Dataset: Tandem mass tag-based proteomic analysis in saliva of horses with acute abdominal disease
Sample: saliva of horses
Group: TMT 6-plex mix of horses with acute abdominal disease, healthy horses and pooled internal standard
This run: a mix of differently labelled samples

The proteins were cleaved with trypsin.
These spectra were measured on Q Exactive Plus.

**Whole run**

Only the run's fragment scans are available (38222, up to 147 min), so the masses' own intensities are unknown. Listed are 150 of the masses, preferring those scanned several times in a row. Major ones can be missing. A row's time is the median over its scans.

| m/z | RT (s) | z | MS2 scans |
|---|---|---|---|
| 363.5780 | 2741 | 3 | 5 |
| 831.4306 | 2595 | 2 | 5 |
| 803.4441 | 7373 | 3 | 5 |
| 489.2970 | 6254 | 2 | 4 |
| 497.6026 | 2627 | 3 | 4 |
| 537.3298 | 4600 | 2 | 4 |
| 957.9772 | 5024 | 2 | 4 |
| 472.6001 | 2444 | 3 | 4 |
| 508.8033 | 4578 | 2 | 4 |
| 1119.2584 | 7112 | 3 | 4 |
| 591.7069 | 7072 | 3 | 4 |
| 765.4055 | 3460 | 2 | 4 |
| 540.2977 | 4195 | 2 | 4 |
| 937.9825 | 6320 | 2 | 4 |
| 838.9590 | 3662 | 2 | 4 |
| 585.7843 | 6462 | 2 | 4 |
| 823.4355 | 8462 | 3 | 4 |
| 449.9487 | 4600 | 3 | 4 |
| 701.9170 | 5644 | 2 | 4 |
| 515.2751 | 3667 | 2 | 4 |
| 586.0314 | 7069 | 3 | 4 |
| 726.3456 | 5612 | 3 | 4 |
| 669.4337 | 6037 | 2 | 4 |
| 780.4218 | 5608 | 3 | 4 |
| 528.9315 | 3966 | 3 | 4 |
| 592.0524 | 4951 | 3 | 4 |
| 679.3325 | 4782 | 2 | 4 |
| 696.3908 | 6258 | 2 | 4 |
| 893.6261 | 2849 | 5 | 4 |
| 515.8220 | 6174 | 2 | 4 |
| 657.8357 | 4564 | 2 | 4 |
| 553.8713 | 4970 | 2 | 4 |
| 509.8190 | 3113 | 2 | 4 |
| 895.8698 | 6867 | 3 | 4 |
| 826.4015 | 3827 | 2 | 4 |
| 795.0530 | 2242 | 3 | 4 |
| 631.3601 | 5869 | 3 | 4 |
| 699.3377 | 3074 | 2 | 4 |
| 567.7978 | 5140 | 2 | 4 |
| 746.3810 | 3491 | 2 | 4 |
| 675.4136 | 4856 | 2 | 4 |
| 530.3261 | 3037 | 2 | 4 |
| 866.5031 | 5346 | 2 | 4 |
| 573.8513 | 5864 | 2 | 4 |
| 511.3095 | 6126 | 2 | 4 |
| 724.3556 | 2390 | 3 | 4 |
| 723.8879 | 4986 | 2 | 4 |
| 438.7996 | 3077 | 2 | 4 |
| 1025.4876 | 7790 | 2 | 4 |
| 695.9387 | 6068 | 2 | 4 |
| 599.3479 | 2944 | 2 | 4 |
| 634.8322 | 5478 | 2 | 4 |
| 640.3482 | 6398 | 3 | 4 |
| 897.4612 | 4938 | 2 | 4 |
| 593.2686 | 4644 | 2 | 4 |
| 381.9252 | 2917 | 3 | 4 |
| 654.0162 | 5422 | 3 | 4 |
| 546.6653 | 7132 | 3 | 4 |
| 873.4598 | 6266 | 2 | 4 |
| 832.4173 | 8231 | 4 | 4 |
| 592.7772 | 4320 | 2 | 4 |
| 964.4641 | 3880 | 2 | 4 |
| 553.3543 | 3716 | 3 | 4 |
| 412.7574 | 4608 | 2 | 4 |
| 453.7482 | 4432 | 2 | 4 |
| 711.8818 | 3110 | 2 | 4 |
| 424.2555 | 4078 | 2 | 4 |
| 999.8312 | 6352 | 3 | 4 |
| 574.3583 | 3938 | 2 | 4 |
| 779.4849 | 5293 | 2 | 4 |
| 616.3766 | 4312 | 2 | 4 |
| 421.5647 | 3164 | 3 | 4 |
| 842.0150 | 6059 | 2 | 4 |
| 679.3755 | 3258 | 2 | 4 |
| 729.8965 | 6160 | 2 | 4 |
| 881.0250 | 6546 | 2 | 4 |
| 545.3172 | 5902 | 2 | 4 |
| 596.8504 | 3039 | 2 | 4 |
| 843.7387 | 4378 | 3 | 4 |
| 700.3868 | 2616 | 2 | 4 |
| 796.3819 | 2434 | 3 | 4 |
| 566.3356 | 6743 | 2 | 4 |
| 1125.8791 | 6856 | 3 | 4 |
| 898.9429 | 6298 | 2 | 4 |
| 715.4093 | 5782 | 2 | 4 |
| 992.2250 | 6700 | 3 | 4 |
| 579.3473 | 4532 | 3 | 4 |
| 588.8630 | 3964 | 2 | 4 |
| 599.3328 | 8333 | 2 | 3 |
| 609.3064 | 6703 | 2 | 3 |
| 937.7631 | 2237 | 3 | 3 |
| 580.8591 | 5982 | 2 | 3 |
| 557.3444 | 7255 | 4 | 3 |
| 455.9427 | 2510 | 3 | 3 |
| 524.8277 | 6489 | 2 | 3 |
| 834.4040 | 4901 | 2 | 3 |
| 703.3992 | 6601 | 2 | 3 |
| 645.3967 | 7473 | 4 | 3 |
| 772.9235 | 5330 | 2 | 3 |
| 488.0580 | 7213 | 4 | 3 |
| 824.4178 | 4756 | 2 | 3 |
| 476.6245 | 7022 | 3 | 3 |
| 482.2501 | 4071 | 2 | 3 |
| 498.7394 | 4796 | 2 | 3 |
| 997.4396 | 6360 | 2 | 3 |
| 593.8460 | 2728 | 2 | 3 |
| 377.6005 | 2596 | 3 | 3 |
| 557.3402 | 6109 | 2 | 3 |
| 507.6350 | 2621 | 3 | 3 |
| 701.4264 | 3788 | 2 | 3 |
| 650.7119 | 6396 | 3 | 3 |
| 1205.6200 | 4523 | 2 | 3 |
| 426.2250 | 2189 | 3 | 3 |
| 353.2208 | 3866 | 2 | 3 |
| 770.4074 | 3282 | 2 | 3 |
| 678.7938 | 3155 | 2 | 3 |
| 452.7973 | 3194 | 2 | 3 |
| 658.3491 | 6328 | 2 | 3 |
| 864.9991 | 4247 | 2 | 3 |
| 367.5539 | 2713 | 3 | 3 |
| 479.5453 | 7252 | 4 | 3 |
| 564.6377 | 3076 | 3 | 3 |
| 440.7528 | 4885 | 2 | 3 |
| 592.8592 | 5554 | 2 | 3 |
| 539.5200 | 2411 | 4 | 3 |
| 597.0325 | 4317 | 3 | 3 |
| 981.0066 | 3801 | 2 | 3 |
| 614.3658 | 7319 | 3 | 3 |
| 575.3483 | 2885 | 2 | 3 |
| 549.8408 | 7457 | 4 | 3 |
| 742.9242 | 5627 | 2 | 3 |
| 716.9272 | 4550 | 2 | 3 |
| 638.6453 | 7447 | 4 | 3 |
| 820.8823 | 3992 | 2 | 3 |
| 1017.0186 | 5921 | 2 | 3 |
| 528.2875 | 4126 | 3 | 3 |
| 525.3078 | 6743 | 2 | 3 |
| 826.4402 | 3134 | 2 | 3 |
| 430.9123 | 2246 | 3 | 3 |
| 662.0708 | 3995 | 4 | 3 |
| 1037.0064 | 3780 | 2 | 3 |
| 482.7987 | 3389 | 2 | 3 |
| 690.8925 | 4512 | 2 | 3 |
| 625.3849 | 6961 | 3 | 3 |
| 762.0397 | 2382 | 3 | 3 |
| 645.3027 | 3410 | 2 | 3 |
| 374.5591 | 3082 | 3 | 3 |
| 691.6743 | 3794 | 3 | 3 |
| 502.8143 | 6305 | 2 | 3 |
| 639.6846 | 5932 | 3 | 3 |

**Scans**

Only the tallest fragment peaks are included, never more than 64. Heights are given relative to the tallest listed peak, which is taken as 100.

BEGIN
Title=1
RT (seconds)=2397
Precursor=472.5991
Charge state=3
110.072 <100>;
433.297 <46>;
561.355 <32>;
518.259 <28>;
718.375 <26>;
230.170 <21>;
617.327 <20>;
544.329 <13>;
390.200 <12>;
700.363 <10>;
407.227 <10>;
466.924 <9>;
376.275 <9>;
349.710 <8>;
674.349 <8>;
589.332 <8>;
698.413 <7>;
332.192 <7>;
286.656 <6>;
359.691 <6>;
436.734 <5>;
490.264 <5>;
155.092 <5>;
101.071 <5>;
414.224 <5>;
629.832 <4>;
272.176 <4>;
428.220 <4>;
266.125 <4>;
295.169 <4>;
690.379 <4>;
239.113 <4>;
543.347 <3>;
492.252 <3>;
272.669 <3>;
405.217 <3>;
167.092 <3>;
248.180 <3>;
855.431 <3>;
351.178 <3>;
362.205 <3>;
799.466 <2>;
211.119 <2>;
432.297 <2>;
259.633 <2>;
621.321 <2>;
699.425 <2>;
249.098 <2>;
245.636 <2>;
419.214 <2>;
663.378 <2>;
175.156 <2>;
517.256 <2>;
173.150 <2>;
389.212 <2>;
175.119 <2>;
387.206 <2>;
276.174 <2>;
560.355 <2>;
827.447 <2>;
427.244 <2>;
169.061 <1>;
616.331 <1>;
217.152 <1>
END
Peptide call: [TMT6plex]-C[Carbamidomethyl]QVTHQGK[TMT6plex]
Match confidence: 99%
Other possibilities: none in contention
From: a variant or close relative of Immmunoglobulin lambda light chain variable region (IGL, A0A0A1E470)
Marked peaks: immonium Q (101.071); immonium H (110.072); int. TH-28 (211.119); y2(2+) (217.152); tag ion (230.170); int. TH (239.113); int. HQ (266.125); y3-17(2+) (272.669); y4(2+) (349.710); a1 (362.205); y1 (376.275); b1 (390.200); b5-18(2+) (419.214); b5(2+) (428.220); y2 (433.297); precursor-17(3+) (466.924); a2 (490.264); b6(2+) (492.252); b2 (518.259); y3-18 (543.347); y3-17 (544.329); y3 (561.355); a3 (589.332); b3 (617.327); a4 (690.379); y4 (698.413); b4-18 (700.363); b4 (718.375); y5 (799.466); b5 (855.431)

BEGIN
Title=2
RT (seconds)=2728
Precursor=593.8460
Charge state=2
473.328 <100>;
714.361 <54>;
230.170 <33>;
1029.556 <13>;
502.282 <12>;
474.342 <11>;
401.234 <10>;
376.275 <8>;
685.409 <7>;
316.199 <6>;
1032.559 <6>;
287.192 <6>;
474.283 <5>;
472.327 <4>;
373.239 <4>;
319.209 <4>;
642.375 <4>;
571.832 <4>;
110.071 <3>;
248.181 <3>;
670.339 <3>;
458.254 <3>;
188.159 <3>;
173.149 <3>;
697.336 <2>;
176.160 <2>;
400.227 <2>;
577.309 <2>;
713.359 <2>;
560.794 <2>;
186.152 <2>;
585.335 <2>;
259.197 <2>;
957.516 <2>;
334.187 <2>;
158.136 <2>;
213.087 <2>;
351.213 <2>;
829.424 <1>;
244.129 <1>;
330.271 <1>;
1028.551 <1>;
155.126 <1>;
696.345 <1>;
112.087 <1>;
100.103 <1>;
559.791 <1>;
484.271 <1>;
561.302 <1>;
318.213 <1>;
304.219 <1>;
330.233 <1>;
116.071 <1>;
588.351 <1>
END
Peptide call: [TMT6plex]-GNTPDPK[TMT6plex]
Match confidence: 99%
Other possibilities: none in contention
From: Immunoglobulin heavy constant mu (IGHM, H9GZQ9)
Marked peaks: int. PD (213.087); tag ion (230.170); a1 (259.197); b1 (287.192); a2 (373.239); y1 (376.275); b2 (401.234); y2 (473.328); a3 (474.283); b3-18 (484.271); b3 (502.282); precursor-17(2+) (585.335); y3 (588.351); y4 (685.409); b5-18 (696.345); b5-17 (697.336); b5 (714.361)

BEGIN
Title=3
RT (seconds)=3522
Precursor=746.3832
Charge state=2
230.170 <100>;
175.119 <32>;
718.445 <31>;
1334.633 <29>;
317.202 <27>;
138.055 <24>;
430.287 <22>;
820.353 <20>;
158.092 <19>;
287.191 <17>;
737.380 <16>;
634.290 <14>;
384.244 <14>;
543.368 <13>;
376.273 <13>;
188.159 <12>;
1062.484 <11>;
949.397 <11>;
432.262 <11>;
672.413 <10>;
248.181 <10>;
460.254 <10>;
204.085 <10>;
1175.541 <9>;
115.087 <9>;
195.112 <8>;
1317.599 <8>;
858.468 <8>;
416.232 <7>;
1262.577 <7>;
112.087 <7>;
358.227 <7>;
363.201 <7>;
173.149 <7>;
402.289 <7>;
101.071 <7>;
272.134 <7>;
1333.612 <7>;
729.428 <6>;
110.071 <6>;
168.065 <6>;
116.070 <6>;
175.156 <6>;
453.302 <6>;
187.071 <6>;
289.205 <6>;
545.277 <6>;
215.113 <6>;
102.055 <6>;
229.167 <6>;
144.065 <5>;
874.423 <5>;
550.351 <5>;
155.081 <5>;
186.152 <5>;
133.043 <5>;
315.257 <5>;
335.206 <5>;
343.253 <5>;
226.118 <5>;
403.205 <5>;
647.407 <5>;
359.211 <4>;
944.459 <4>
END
Peptide call: [TMT6plex]-SLLEGEGSSGGGGR
Match confidence: 99%
Other possibilities: none in contention
From: Keratin, type I cytoskeletal 10 (KRT10B, F6SS14) (or a close relative)
Marked peaks: immonium E (102.055); immonium R-17 (112.087); y1-17 (158.092); y1 (175.119); y2-17 (215.113); tag ion (230.170); y3-17 (272.134); a1 (289.205); b1 (317.202); a2 (402.289); y5 (403.205); b2 (430.287); b3 (543.368); y8 (634.290); b4 (672.413); b5 (729.428); precursor-18(2+) (737.380); y10 (820.353); b6 (858.468); y11 (949.397); y12 (1062.484)

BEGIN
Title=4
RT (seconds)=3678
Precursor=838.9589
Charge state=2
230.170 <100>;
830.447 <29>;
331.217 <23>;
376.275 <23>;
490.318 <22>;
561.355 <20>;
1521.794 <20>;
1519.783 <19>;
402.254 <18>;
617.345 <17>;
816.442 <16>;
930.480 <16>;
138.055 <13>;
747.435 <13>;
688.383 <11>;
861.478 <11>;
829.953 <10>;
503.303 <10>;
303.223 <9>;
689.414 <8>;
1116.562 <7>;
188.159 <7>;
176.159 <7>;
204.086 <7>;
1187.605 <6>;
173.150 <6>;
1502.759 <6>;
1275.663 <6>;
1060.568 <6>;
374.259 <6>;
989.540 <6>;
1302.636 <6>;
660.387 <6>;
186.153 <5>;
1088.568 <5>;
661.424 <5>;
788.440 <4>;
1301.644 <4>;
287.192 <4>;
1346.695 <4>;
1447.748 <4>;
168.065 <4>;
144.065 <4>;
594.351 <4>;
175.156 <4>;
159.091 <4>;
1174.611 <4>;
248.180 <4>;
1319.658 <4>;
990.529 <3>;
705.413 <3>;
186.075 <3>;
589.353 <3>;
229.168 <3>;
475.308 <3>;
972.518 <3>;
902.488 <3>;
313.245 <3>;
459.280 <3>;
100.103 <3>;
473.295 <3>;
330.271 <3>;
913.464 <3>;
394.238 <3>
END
Peptide call: [TMT6plex]-TATNAQNWANK[TMT6plex]
Match confidence: 99%
Other possibilities: none in contention
From: Cysteine-rich secretory protein 3 (CRISP3, O19010)
Marked peaks: immonium W (159.091); tag ion (230.170); a1 (303.223); b1 (331.217); a2 (374.259); y1 (376.275); b2 (402.254); y2-17 (473.295); a3 (475.308); y2 (490.318); b3 (503.303); y3 (561.355); a4 (589.353); b4 (617.345); a5 (660.387); b5 (688.383); y4 (747.435); b6 (816.442); precursor-18(2+) (829.953); precursor-17(2+) (830.447); y5 (861.478); a7 (902.488); b7-17 (913.464); b7 (930.480); y6-17 (972.518); y6 (989.540); y7 (1060.568); a8 (1088.568); b8 (1116.562); y8 (1174.611); b9 (1187.605); y9 (1275.663); b10 (1301.644); y10 (1346.695)

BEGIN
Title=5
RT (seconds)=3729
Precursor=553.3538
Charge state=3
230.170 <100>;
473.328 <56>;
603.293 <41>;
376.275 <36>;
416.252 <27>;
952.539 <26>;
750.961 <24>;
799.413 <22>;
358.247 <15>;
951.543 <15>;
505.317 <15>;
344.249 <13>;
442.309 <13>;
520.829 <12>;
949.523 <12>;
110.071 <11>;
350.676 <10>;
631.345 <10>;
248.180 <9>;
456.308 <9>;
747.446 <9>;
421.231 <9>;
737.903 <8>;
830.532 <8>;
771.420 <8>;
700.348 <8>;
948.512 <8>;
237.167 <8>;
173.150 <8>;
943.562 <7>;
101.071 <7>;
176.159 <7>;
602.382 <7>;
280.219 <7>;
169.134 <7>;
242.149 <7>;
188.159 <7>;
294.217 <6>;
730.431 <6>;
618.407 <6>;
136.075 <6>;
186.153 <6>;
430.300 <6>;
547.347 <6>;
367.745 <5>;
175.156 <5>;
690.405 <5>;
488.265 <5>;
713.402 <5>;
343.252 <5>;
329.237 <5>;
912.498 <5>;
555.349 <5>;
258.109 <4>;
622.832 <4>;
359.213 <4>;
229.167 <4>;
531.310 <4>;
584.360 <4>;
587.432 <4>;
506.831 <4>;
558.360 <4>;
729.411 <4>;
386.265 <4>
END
Peptide call: [TMT6plex]-K[TMT6plex]QPVEIEK[TMT6plex]
Match confidence: 99%
Other possibilities: none in contention
From: Haptoglobin (LOC100067869, F6XWM5)
Marked peaks: immonium Q (101.071); tag ion (230.170); b1(2+) (294.217); b2(2+) (358.247); y1 (376.275); b4(2+) (456.308); y2 (505.317); b5(2+) (520.829); precursor-18(3+) (547.347); b1 (587.432); y3 (618.407); y4 (747.446); y6 (943.562)

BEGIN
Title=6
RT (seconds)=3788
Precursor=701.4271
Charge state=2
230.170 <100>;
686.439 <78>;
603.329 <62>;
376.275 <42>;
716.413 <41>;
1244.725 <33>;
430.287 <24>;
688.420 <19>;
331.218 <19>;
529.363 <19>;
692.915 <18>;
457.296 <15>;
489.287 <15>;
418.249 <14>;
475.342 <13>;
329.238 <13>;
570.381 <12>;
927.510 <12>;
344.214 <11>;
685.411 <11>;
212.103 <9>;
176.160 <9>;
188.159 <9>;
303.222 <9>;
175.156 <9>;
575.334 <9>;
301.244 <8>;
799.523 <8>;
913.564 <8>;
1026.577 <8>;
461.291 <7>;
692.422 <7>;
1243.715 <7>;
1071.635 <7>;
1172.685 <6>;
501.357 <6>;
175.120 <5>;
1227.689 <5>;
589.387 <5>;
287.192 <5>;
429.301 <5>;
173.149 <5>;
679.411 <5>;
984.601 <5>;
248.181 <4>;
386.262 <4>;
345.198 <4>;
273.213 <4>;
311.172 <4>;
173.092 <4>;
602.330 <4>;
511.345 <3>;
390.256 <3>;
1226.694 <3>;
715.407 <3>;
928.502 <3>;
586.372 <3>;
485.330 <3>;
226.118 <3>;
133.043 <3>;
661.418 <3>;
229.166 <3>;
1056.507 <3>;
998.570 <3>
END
Peptide call: [TMT6plex]-TSANLPNVK[TMT6plex]
Match confidence: 99%
Other possibilities: none in contention
From: Polymeric immunoglobulin receptor (PIGR, A0A9L0T780)
Marked peaks: int. PN (212.103); tag ion (230.170); a1 (303.222); int. PNV (311.172); b1 (331.218); y1 (376.275); a2 (390.256); b2 (418.249); a3 (461.291); y2 (475.342); b3 (489.287); a4 (575.334); y3 (589.387); b4 (603.329); y4 (686.439); a5 (688.420); precursor-18(2+) (692.422); precursor-17(2+) (692.915); b5 (716.413); y5 (799.523); y6 (913.564); b7 (927.510); y7 (984.601); b8 (1026.577); y8 (1071.635)

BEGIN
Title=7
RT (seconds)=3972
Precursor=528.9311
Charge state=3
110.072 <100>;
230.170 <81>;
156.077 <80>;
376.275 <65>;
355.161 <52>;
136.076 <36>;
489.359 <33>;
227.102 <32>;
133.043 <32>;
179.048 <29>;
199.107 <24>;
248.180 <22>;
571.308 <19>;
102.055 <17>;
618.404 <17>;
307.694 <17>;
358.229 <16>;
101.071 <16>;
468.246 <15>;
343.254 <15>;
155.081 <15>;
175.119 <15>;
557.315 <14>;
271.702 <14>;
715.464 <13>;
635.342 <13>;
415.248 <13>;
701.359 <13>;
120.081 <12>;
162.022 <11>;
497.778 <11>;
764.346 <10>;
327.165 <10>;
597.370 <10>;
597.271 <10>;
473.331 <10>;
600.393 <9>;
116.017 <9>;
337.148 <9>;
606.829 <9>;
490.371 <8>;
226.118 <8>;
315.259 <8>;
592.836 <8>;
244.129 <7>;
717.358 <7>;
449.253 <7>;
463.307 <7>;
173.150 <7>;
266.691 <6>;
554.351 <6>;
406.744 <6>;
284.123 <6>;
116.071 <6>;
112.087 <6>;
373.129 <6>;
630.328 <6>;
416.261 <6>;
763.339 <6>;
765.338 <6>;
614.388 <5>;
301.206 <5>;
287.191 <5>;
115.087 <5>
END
Peptide call: [TMT6plex]-LRDPEGPFAGC[Carbamidomethyl]H
Match confidence: 99%
Other possibilities: none in contention
From: Fc gamma binding protein (FCGBP, A0A3Q2I7S8)
Marked peaks: immonium E (102.055); immonium H (110.072); immonium R-17 (112.087); immonium F (120.081); immonium C(cam) (133.043); y1 (156.077); tag ion (230.170); int. PEG (284.123); b3(2+) (307.694); a1 (315.259); b1 (343.254); y3 (373.129); b6(2+) (449.253); b7(2+) (497.778); b8(2+) (571.308); b9(2+) (606.829); b3 (614.388); b10(2+) (635.342)

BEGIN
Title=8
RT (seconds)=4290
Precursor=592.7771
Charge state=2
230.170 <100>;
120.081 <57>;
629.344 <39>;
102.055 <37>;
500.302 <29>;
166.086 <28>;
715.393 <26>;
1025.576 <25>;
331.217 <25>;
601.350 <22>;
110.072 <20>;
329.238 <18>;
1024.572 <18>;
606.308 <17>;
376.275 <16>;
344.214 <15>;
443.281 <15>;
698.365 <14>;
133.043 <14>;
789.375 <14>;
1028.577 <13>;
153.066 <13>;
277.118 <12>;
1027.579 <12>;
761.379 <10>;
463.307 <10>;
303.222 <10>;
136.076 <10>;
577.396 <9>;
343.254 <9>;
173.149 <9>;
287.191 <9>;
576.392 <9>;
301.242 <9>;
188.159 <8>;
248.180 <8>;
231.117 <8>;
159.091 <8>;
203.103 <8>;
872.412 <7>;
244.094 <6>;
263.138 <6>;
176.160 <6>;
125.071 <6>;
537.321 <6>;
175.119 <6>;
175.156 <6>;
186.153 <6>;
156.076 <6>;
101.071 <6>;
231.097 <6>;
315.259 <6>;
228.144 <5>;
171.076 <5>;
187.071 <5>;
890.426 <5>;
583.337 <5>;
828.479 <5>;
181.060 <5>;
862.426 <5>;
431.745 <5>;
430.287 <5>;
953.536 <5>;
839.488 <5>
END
Peptide call: [TMT6plex]-VNGEC[Carbamidomethyl]TEF
Match confidence: 99%
Other possibilities: none in contention
From: Major allergen Equ c 1 (Q95182)
Marked peaks: immonium E (102.055); immonium F (120.081); immonium C(cam) (133.043); y1 (166.086); tag ion (230.170); y2-18 (277.118); a1 (301.242); b1 (329.238); b2 (443.281); b3 (500.302); a4 (601.350); b4 (629.344); a5 (761.379); b5 (789.375); a6 (862.426); b6-18 (872.412); b6 (890.426)

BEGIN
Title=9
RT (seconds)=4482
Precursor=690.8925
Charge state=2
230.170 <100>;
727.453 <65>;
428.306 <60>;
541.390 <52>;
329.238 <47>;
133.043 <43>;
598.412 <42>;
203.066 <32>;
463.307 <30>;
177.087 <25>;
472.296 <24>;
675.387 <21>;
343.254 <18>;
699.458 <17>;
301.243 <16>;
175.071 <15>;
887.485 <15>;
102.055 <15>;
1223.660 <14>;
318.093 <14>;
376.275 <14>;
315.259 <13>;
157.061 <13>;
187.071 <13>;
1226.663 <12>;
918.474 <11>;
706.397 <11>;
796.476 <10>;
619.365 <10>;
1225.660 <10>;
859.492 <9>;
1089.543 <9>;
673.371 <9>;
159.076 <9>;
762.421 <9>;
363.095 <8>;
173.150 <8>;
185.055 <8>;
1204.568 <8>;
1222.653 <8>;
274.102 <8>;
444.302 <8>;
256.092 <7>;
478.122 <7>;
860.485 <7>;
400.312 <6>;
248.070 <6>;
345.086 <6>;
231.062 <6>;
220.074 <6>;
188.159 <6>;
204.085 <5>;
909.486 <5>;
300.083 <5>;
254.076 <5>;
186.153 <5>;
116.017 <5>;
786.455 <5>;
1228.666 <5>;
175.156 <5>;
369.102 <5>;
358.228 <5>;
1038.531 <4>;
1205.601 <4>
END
Peptide call: [TMT6plex]-LEFSPDSK[TMT6plex]
Match confidence: 99%
Other possibilities: none in contention
From: Lipid-binding serum glycoprotein N-terminal domain-containing protein (LOC111769984, A0A9L0SGN5)
Marked peaks: immonium E (102.055); tag ion (230.170); a1 (315.259); b1 (343.254); y1 (376.275); a2 (444.302); y2 (463.307); b2 (472.296); b3 (619.365); y4 (675.387); b4 (706.397); y5 (762.421); y6 (909.486); b6 (918.474); y7 (1038.531)

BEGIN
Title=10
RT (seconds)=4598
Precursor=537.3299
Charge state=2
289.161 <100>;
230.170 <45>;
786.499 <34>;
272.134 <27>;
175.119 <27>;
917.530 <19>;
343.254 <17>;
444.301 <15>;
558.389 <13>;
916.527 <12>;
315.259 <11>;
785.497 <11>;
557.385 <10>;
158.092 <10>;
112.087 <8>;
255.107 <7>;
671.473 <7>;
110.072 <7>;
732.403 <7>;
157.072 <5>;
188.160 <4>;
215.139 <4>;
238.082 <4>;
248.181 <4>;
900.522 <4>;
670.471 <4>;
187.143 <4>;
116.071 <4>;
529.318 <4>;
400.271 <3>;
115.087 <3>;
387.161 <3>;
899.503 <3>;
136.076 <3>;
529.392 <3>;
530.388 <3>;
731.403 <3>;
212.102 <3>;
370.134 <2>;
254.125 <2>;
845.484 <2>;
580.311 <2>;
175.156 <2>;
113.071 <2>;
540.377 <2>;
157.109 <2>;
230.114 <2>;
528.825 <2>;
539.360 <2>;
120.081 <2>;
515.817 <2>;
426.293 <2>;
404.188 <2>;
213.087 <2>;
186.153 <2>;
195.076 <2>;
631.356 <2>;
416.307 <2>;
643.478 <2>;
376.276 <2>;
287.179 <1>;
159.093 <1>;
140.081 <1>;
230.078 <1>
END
Peptide call: [TMT6plex]-LTLLDNR
Match confidence: 99%
Other possibilities: none in contention
From: Parotid secretory protein (Q0PMN3)
Marked peaks: immonium R-17 (112.087); y1-18 (157.109); y1-17 (158.092); y1 (175.119); int. TL-28 (187.143); int. TL (215.139); int. DN (230.078); tag ion (230.170); y2-17 (272.134); y2 (289.161); a1 (315.259); b1 (343.254); y3-17 (387.161); y3 (404.188); a2 (416.307); b2-18 (426.293); b2 (444.301); a3 (529.392); b3 (557.385); b4 (670.471); y6 (731.403); b5 (785.497)

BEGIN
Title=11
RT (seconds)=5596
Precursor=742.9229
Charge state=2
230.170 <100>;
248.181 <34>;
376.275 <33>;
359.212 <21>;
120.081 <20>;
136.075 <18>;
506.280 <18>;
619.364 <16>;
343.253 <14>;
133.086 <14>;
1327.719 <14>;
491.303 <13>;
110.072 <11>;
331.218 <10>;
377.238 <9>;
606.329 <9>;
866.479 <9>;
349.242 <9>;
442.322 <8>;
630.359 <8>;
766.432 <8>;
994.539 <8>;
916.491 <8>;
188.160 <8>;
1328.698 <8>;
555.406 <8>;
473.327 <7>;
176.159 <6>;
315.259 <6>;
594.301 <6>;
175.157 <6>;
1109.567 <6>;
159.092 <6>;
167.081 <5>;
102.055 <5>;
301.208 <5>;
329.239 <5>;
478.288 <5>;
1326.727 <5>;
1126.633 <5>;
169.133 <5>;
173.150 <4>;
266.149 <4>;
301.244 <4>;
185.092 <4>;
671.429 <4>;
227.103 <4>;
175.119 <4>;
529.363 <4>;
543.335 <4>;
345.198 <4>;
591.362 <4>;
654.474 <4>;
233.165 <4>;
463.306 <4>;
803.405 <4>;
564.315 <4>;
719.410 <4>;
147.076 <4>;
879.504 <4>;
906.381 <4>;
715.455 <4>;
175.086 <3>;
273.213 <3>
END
Peptide call: [TMT6plex]-EFIFIDDK[TMT6plex]
Match confidence: 99%
Other possibilities: none in contention
From: Alpha-2-macroglobulin like 1 (A2ML1, F6YA47)
Marked peaks: immonium E (102.055); immonium F (120.081); tag ion (230.170); a1 (331.218); b1 (359.212); y1 (376.275); a2 (478.288); y2 (491.303); b2 (506.280); y3 (606.329); b3 (619.364); y4 (719.410); b4 (766.432); y5 (866.479); b6 (994.539); b7 (1109.567); y7 (1126.633)

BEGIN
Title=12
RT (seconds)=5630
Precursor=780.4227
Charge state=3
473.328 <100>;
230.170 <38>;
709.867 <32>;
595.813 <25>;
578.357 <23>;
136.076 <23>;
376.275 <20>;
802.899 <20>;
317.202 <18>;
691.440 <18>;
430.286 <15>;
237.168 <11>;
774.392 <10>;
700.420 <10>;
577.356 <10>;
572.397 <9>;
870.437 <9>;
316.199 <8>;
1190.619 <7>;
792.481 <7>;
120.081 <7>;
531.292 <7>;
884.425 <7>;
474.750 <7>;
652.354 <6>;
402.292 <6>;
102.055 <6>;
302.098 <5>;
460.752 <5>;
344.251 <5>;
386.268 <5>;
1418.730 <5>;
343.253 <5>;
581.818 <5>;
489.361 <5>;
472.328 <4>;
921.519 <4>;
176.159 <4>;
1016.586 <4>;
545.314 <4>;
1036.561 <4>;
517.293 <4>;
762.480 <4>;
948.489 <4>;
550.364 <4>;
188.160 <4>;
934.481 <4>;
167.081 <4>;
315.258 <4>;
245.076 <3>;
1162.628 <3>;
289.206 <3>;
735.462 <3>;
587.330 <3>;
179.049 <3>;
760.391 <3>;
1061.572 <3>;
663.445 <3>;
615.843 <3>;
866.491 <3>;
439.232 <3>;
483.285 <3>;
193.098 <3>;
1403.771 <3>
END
Peptide call: [TMT6plex]-RPC[Carbamidomethyl]FSALELDEGYVPK[TMT6plex]
Match confidence: 99%
Other possibilities: none in contention
From: Albumin (ALB, P35747)
Marked peaks: immonium E (102.055); immonium F (120.081); immonium Y (136.076); tag ion (230.170); y2(2+) (237.168); int. DE (245.076); int. DEG (302.098); y1 (376.275); b1 (386.268); b5(2+) (439.232); y2 (473.328); b6(2+) (474.750); b7(2+) (531.292); y3 (572.397); b8(2+) (595.813); b9(2+) (652.354); b10(2+) (709.867); y4 (735.462); b11(2+) (774.392); y5 (792.481); b12(2+) (802.899); b13(2+) (884.425); y6 (921.519); b6 (948.489); y7 (1036.561); b7 (1061.572); a8 (1162.628); b8 (1190.619); b10 (1418.730)

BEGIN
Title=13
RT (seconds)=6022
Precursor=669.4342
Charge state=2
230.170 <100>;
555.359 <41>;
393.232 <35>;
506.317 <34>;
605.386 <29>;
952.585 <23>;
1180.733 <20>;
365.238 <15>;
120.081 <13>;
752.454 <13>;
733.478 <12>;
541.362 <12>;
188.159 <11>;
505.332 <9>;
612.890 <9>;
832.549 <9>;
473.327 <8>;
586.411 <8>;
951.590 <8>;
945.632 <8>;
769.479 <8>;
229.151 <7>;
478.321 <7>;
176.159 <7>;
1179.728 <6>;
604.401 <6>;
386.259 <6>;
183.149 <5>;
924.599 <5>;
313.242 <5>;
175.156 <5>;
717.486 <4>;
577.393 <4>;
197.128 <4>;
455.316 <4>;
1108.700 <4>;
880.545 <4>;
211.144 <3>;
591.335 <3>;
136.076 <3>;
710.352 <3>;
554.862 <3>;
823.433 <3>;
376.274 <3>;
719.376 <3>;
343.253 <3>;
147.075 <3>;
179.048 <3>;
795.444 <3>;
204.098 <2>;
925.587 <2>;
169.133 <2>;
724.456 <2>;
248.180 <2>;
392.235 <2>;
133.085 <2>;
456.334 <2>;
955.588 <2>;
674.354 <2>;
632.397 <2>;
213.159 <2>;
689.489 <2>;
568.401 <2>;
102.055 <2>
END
Peptide call: [TMT6plex]-YLVFK[TMT6plex]PL
Match confidence: 95%
Other possibilities: none in contention
From: Ig-like domain-containing protein (H9GZV1)
Marked peaks: immonium F (120.081); immonium Y (136.076); y2-18 (211.144); int. LV (213.159); y2 (229.151); tag ion (230.170); a1 (365.238); b1 (393.232); int. K[TMT6plex]P (455.316); a2 (478.321); int. FK[TMT6plex] (505.332); b2 (506.317); b5(2+) (555.359); y3-18 (568.401); a3 (577.393); y3 (586.411); int. VFK[TMT6plex] (604.401); b3 (605.386); int. LVFK[TMT6plex] (717.486); a4 (724.456); y4 (733.478); b4 (752.454); y5 (832.549); y6 (945.632)

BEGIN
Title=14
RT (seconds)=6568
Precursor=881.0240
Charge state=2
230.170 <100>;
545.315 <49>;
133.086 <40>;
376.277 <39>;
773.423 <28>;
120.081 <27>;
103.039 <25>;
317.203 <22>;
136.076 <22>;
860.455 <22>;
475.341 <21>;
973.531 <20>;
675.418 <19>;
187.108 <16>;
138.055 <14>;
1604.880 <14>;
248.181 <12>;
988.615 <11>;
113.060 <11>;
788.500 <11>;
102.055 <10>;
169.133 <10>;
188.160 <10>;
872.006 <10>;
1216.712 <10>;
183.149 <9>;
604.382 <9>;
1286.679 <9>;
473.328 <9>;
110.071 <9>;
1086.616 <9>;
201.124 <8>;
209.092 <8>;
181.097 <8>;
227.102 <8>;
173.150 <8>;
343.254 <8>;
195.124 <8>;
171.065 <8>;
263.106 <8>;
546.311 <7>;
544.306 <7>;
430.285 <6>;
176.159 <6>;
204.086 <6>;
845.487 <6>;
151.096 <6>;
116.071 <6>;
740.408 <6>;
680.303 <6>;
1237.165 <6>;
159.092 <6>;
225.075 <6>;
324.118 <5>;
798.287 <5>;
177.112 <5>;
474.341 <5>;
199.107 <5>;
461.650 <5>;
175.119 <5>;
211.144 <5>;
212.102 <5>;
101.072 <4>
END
Peptide call: [TMT6plex]-SLDLDSIIAEVK[TMT6plex]
Match confidence: 99%
Other possibilities: none in contention
From: IF rod domain-containing protein (F7D281)
Marked peaks: immonium E (102.055); tag ion (230.170); b1 (317.203); y1 (376.277); b2 (430.285); y2 (475.341); b3 (545.315); y3 (604.382); y4 (675.418); b5 (773.423); y5 (788.500); b6 (860.455); precursor-18(2+) (872.006); b7 (973.531); y7 (988.615); b8 (1086.616); y9 (1216.712); b10 (1286.679)

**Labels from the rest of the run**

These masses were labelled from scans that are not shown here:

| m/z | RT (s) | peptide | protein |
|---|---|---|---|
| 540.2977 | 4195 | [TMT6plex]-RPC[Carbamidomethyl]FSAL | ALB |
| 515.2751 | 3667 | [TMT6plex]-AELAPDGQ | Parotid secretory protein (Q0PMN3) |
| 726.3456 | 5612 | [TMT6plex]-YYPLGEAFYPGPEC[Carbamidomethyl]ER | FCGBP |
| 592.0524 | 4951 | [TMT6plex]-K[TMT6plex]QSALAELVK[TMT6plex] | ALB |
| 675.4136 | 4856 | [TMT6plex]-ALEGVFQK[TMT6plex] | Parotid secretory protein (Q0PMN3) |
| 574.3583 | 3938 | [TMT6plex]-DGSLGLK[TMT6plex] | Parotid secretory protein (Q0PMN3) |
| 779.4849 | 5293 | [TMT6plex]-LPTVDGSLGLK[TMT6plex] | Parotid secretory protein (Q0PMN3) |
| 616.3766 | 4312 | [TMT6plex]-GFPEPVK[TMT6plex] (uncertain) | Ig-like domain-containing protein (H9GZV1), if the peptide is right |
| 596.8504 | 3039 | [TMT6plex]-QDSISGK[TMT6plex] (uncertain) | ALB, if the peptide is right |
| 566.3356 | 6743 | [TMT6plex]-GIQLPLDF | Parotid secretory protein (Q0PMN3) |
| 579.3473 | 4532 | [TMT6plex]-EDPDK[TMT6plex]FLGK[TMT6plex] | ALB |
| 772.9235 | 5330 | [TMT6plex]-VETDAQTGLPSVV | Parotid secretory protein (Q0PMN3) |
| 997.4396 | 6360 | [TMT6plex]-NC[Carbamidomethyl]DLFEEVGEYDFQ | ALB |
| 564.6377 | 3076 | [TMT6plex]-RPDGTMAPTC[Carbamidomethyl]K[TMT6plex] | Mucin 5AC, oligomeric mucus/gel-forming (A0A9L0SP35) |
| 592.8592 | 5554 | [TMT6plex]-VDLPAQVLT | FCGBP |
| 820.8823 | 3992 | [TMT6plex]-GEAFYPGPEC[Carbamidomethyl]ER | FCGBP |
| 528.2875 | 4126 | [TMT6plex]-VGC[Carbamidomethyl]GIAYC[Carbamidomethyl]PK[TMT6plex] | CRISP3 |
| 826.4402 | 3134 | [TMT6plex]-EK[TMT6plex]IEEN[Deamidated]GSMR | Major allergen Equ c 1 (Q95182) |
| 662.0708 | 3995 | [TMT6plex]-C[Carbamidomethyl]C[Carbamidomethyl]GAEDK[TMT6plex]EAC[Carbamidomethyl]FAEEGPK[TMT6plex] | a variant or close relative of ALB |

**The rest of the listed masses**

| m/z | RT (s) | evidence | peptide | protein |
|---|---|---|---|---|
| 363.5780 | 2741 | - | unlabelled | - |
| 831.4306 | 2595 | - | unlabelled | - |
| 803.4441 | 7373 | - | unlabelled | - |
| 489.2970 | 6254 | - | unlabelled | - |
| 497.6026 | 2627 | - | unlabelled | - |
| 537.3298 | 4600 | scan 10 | [TMT6plex]-LTLLDNR | Parotid secretory protein (Q0PMN3) |
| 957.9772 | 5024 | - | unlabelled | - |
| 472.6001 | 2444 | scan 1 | [TMT6plex]-C[Carbamidomethyl]QVTHQGK[TMT6plex] | a variant or close relative of IGL |
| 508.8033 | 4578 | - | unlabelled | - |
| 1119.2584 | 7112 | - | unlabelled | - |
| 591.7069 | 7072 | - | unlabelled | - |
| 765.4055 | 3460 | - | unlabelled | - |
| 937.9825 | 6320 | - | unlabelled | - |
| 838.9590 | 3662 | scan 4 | [TMT6plex]-TATNAQNWANK[TMT6plex] | CRISP3 |
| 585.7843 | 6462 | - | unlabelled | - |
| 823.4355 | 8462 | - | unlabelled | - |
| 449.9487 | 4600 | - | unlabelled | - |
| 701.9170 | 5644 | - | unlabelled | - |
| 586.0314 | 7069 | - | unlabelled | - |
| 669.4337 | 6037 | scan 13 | [TMT6plex]-YLVFK[TMT6plex]PL | Ig-like domain-containing protein (H9GZV1) |
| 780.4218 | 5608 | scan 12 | [TMT6plex]-RPC[Carbamidomethyl]FSALELDEGYVPK[TMT6plex] | ALB |
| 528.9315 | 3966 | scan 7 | [TMT6plex]-LRDPEGPFAGC[Carbamidomethyl]H | FCGBP |
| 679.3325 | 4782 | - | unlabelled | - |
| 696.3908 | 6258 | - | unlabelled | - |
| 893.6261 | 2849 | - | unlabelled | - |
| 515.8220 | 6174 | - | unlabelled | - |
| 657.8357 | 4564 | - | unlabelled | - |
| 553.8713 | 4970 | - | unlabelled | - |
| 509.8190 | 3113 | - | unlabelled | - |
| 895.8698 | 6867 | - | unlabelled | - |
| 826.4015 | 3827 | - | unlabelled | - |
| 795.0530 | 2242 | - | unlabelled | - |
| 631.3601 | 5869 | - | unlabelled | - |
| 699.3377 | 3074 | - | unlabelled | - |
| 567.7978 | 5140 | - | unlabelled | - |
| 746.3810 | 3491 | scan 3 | [TMT6plex]-SLLEGEGSSGGGGR | KRT10B (or a close relative) |
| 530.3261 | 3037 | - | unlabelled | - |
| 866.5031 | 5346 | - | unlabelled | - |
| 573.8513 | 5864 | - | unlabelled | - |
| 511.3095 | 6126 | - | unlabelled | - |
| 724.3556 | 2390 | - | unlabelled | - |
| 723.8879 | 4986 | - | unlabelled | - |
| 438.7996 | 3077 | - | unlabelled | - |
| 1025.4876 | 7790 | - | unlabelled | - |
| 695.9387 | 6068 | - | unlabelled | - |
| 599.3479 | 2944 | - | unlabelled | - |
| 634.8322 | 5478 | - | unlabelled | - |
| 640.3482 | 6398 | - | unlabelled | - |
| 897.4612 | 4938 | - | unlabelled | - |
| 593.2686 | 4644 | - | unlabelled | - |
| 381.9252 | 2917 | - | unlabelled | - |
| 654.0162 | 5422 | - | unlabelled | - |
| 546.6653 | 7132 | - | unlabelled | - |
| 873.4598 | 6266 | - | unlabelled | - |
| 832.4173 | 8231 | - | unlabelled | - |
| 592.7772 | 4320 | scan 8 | [TMT6plex]-VNGEC[Carbamidomethyl]TEF | Major allergen Equ c 1 (Q95182) |
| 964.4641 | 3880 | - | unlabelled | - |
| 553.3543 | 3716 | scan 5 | [TMT6plex]-K[TMT6plex]QPVEIEK[TMT6plex] | Haptoglobin (F6XWM5) |
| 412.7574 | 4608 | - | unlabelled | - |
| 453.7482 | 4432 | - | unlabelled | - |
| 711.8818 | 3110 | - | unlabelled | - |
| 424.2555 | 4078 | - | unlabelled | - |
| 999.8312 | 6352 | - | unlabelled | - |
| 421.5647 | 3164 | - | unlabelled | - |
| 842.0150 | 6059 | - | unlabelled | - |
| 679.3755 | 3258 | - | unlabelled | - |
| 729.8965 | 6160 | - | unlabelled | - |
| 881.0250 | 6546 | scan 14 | [TMT6plex]-SLDLDSIIAEVK[TMT6plex] | IF rod domain-containing protein (F7D281) |
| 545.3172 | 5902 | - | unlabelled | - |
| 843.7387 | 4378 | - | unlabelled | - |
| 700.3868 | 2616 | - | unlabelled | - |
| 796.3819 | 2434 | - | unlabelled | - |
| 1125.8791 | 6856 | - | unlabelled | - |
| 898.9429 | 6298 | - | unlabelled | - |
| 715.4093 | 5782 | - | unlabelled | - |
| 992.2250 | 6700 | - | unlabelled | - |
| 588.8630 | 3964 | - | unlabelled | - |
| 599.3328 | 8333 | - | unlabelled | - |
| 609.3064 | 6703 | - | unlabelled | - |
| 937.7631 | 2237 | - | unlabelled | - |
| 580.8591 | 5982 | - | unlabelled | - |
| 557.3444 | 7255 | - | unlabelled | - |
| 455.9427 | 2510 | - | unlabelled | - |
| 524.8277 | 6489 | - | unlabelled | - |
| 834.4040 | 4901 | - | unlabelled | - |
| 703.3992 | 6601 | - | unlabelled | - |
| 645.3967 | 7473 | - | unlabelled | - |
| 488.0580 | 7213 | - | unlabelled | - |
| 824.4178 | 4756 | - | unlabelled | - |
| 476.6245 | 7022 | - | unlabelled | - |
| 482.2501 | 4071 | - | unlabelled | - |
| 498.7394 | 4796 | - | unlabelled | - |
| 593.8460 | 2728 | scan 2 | [TMT6plex]-GNTPDPK[TMT6plex] | IGHM |
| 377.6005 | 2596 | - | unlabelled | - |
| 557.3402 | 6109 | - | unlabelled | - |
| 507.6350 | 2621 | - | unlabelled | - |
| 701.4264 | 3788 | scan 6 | [TMT6plex]-TSANLPNVK[TMT6plex] | PIGR |
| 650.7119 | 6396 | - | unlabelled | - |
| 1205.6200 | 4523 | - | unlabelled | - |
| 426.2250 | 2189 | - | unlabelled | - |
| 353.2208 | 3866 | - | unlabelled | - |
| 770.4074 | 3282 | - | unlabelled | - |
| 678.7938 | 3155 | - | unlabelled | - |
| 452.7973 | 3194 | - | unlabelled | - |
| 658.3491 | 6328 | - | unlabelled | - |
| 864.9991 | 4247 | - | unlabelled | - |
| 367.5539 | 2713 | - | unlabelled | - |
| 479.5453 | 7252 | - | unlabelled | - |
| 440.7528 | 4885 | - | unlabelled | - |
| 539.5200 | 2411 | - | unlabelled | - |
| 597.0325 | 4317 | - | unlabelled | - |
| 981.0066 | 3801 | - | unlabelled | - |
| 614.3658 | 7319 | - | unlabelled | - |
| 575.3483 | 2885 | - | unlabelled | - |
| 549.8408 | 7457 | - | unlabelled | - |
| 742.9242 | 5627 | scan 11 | [TMT6plex]-EFIFIDDK[TMT6plex] | A2ML1 |
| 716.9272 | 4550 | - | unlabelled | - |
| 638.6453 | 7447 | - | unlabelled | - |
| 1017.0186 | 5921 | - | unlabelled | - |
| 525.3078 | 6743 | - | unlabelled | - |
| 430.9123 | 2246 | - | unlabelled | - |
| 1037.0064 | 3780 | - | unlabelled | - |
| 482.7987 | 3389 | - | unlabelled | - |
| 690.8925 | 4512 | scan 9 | [TMT6plex]-LEFSPDSK[TMT6plex] | Lipid-binding serum glycoprotein N-terminal domain-containing protein (A0A9L0SGN5) |
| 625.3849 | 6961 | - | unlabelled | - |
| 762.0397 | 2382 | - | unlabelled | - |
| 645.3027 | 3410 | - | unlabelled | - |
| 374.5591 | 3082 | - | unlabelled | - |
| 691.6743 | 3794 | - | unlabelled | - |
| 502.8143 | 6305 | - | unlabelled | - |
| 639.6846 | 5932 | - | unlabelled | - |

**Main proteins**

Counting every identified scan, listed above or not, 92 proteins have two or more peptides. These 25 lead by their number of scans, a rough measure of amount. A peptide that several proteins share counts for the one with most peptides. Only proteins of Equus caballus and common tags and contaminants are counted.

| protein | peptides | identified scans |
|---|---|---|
| Parotid secretory protein (Q0PMN3) | 135 | 1091 |
| Albumin (ALB, P35747) | 131 | 400 |
| Major allergen Equ c 1 (Q95182) | 86 | 370 |
| Fc gamma binding protein (FCGBP, A0A3Q2I7S8) | 159 | 330 |
| Polymeric immunoglobulin receptor (PIGR, A0A9L0T780) | 82 | 205 |
| Ig-like domain-containing protein (H9GZV1) | 47 | 157 |
| Prolactin-inducible protein homolog (PIP, F6V6R7) | 44 | 148 |
| Cysteine-rich secretory protein 3 (CRISP3, O19010) | 45 | 126 |
| Deoxyribonuclease-1 (DNASE1, Q4AEE3) | 36 | 111 |
| Mucin 5AC, oligomeric mucus/gel-forming (A0A9L0SP35) | 54 | 106 |
| VWFD domain-containing protein (A0A3Q2HF40) | 58 | 98 |
| Immunoglobulin heavy constant mu (IGHM, H9GZQ9) | 33 | 83 |
| Immmunoglobulin lambda light chain variable region (IGL, A0A0A1E470) | 33 | 77 |
| Calcium-activated chloride channel regulator 1 (CLCA1, Q2TU62) | 39 | 75 |
| Jacalin-type lectin domain-containing protein (A0A3Q2I8J7) | 25 | 66 |
| Lipid-binding serum glycoprotein N-terminal domain-containing protein (LOC111769984, A0A9L0SGN5) | 21 | 60 |
| Joining chain of multimeric IgA and IgM (A0A9L0RV55) | 26 | 55 |
| VWFD domain-containing protein (F6WJD5) | 35 | 49 |
| Trypsin (P00761, Sus scrofa), a common contaminant | 22 | 48 |
| Alpha-2-macroglobulin like 1 (A2ML1, F6YA47) | 31 | 47 |
| Secretoglobin family 2A member 2 (F6RVI6) | 14 | 43 |
| Lipocalin/cytosolic fatty-acid binding domain-containing protein (A0A3Q2I444) | 22 | 41 |
| Carbonic anhydrase (CA6, B7X749) | 22 | 38 |
| IF rod domain-containing protein (F7D281) | 19 | 35 |
| Secretoglobin family 1A member 1 (LOC102150542, A0A3Q2HLK8) | 10 | 34 |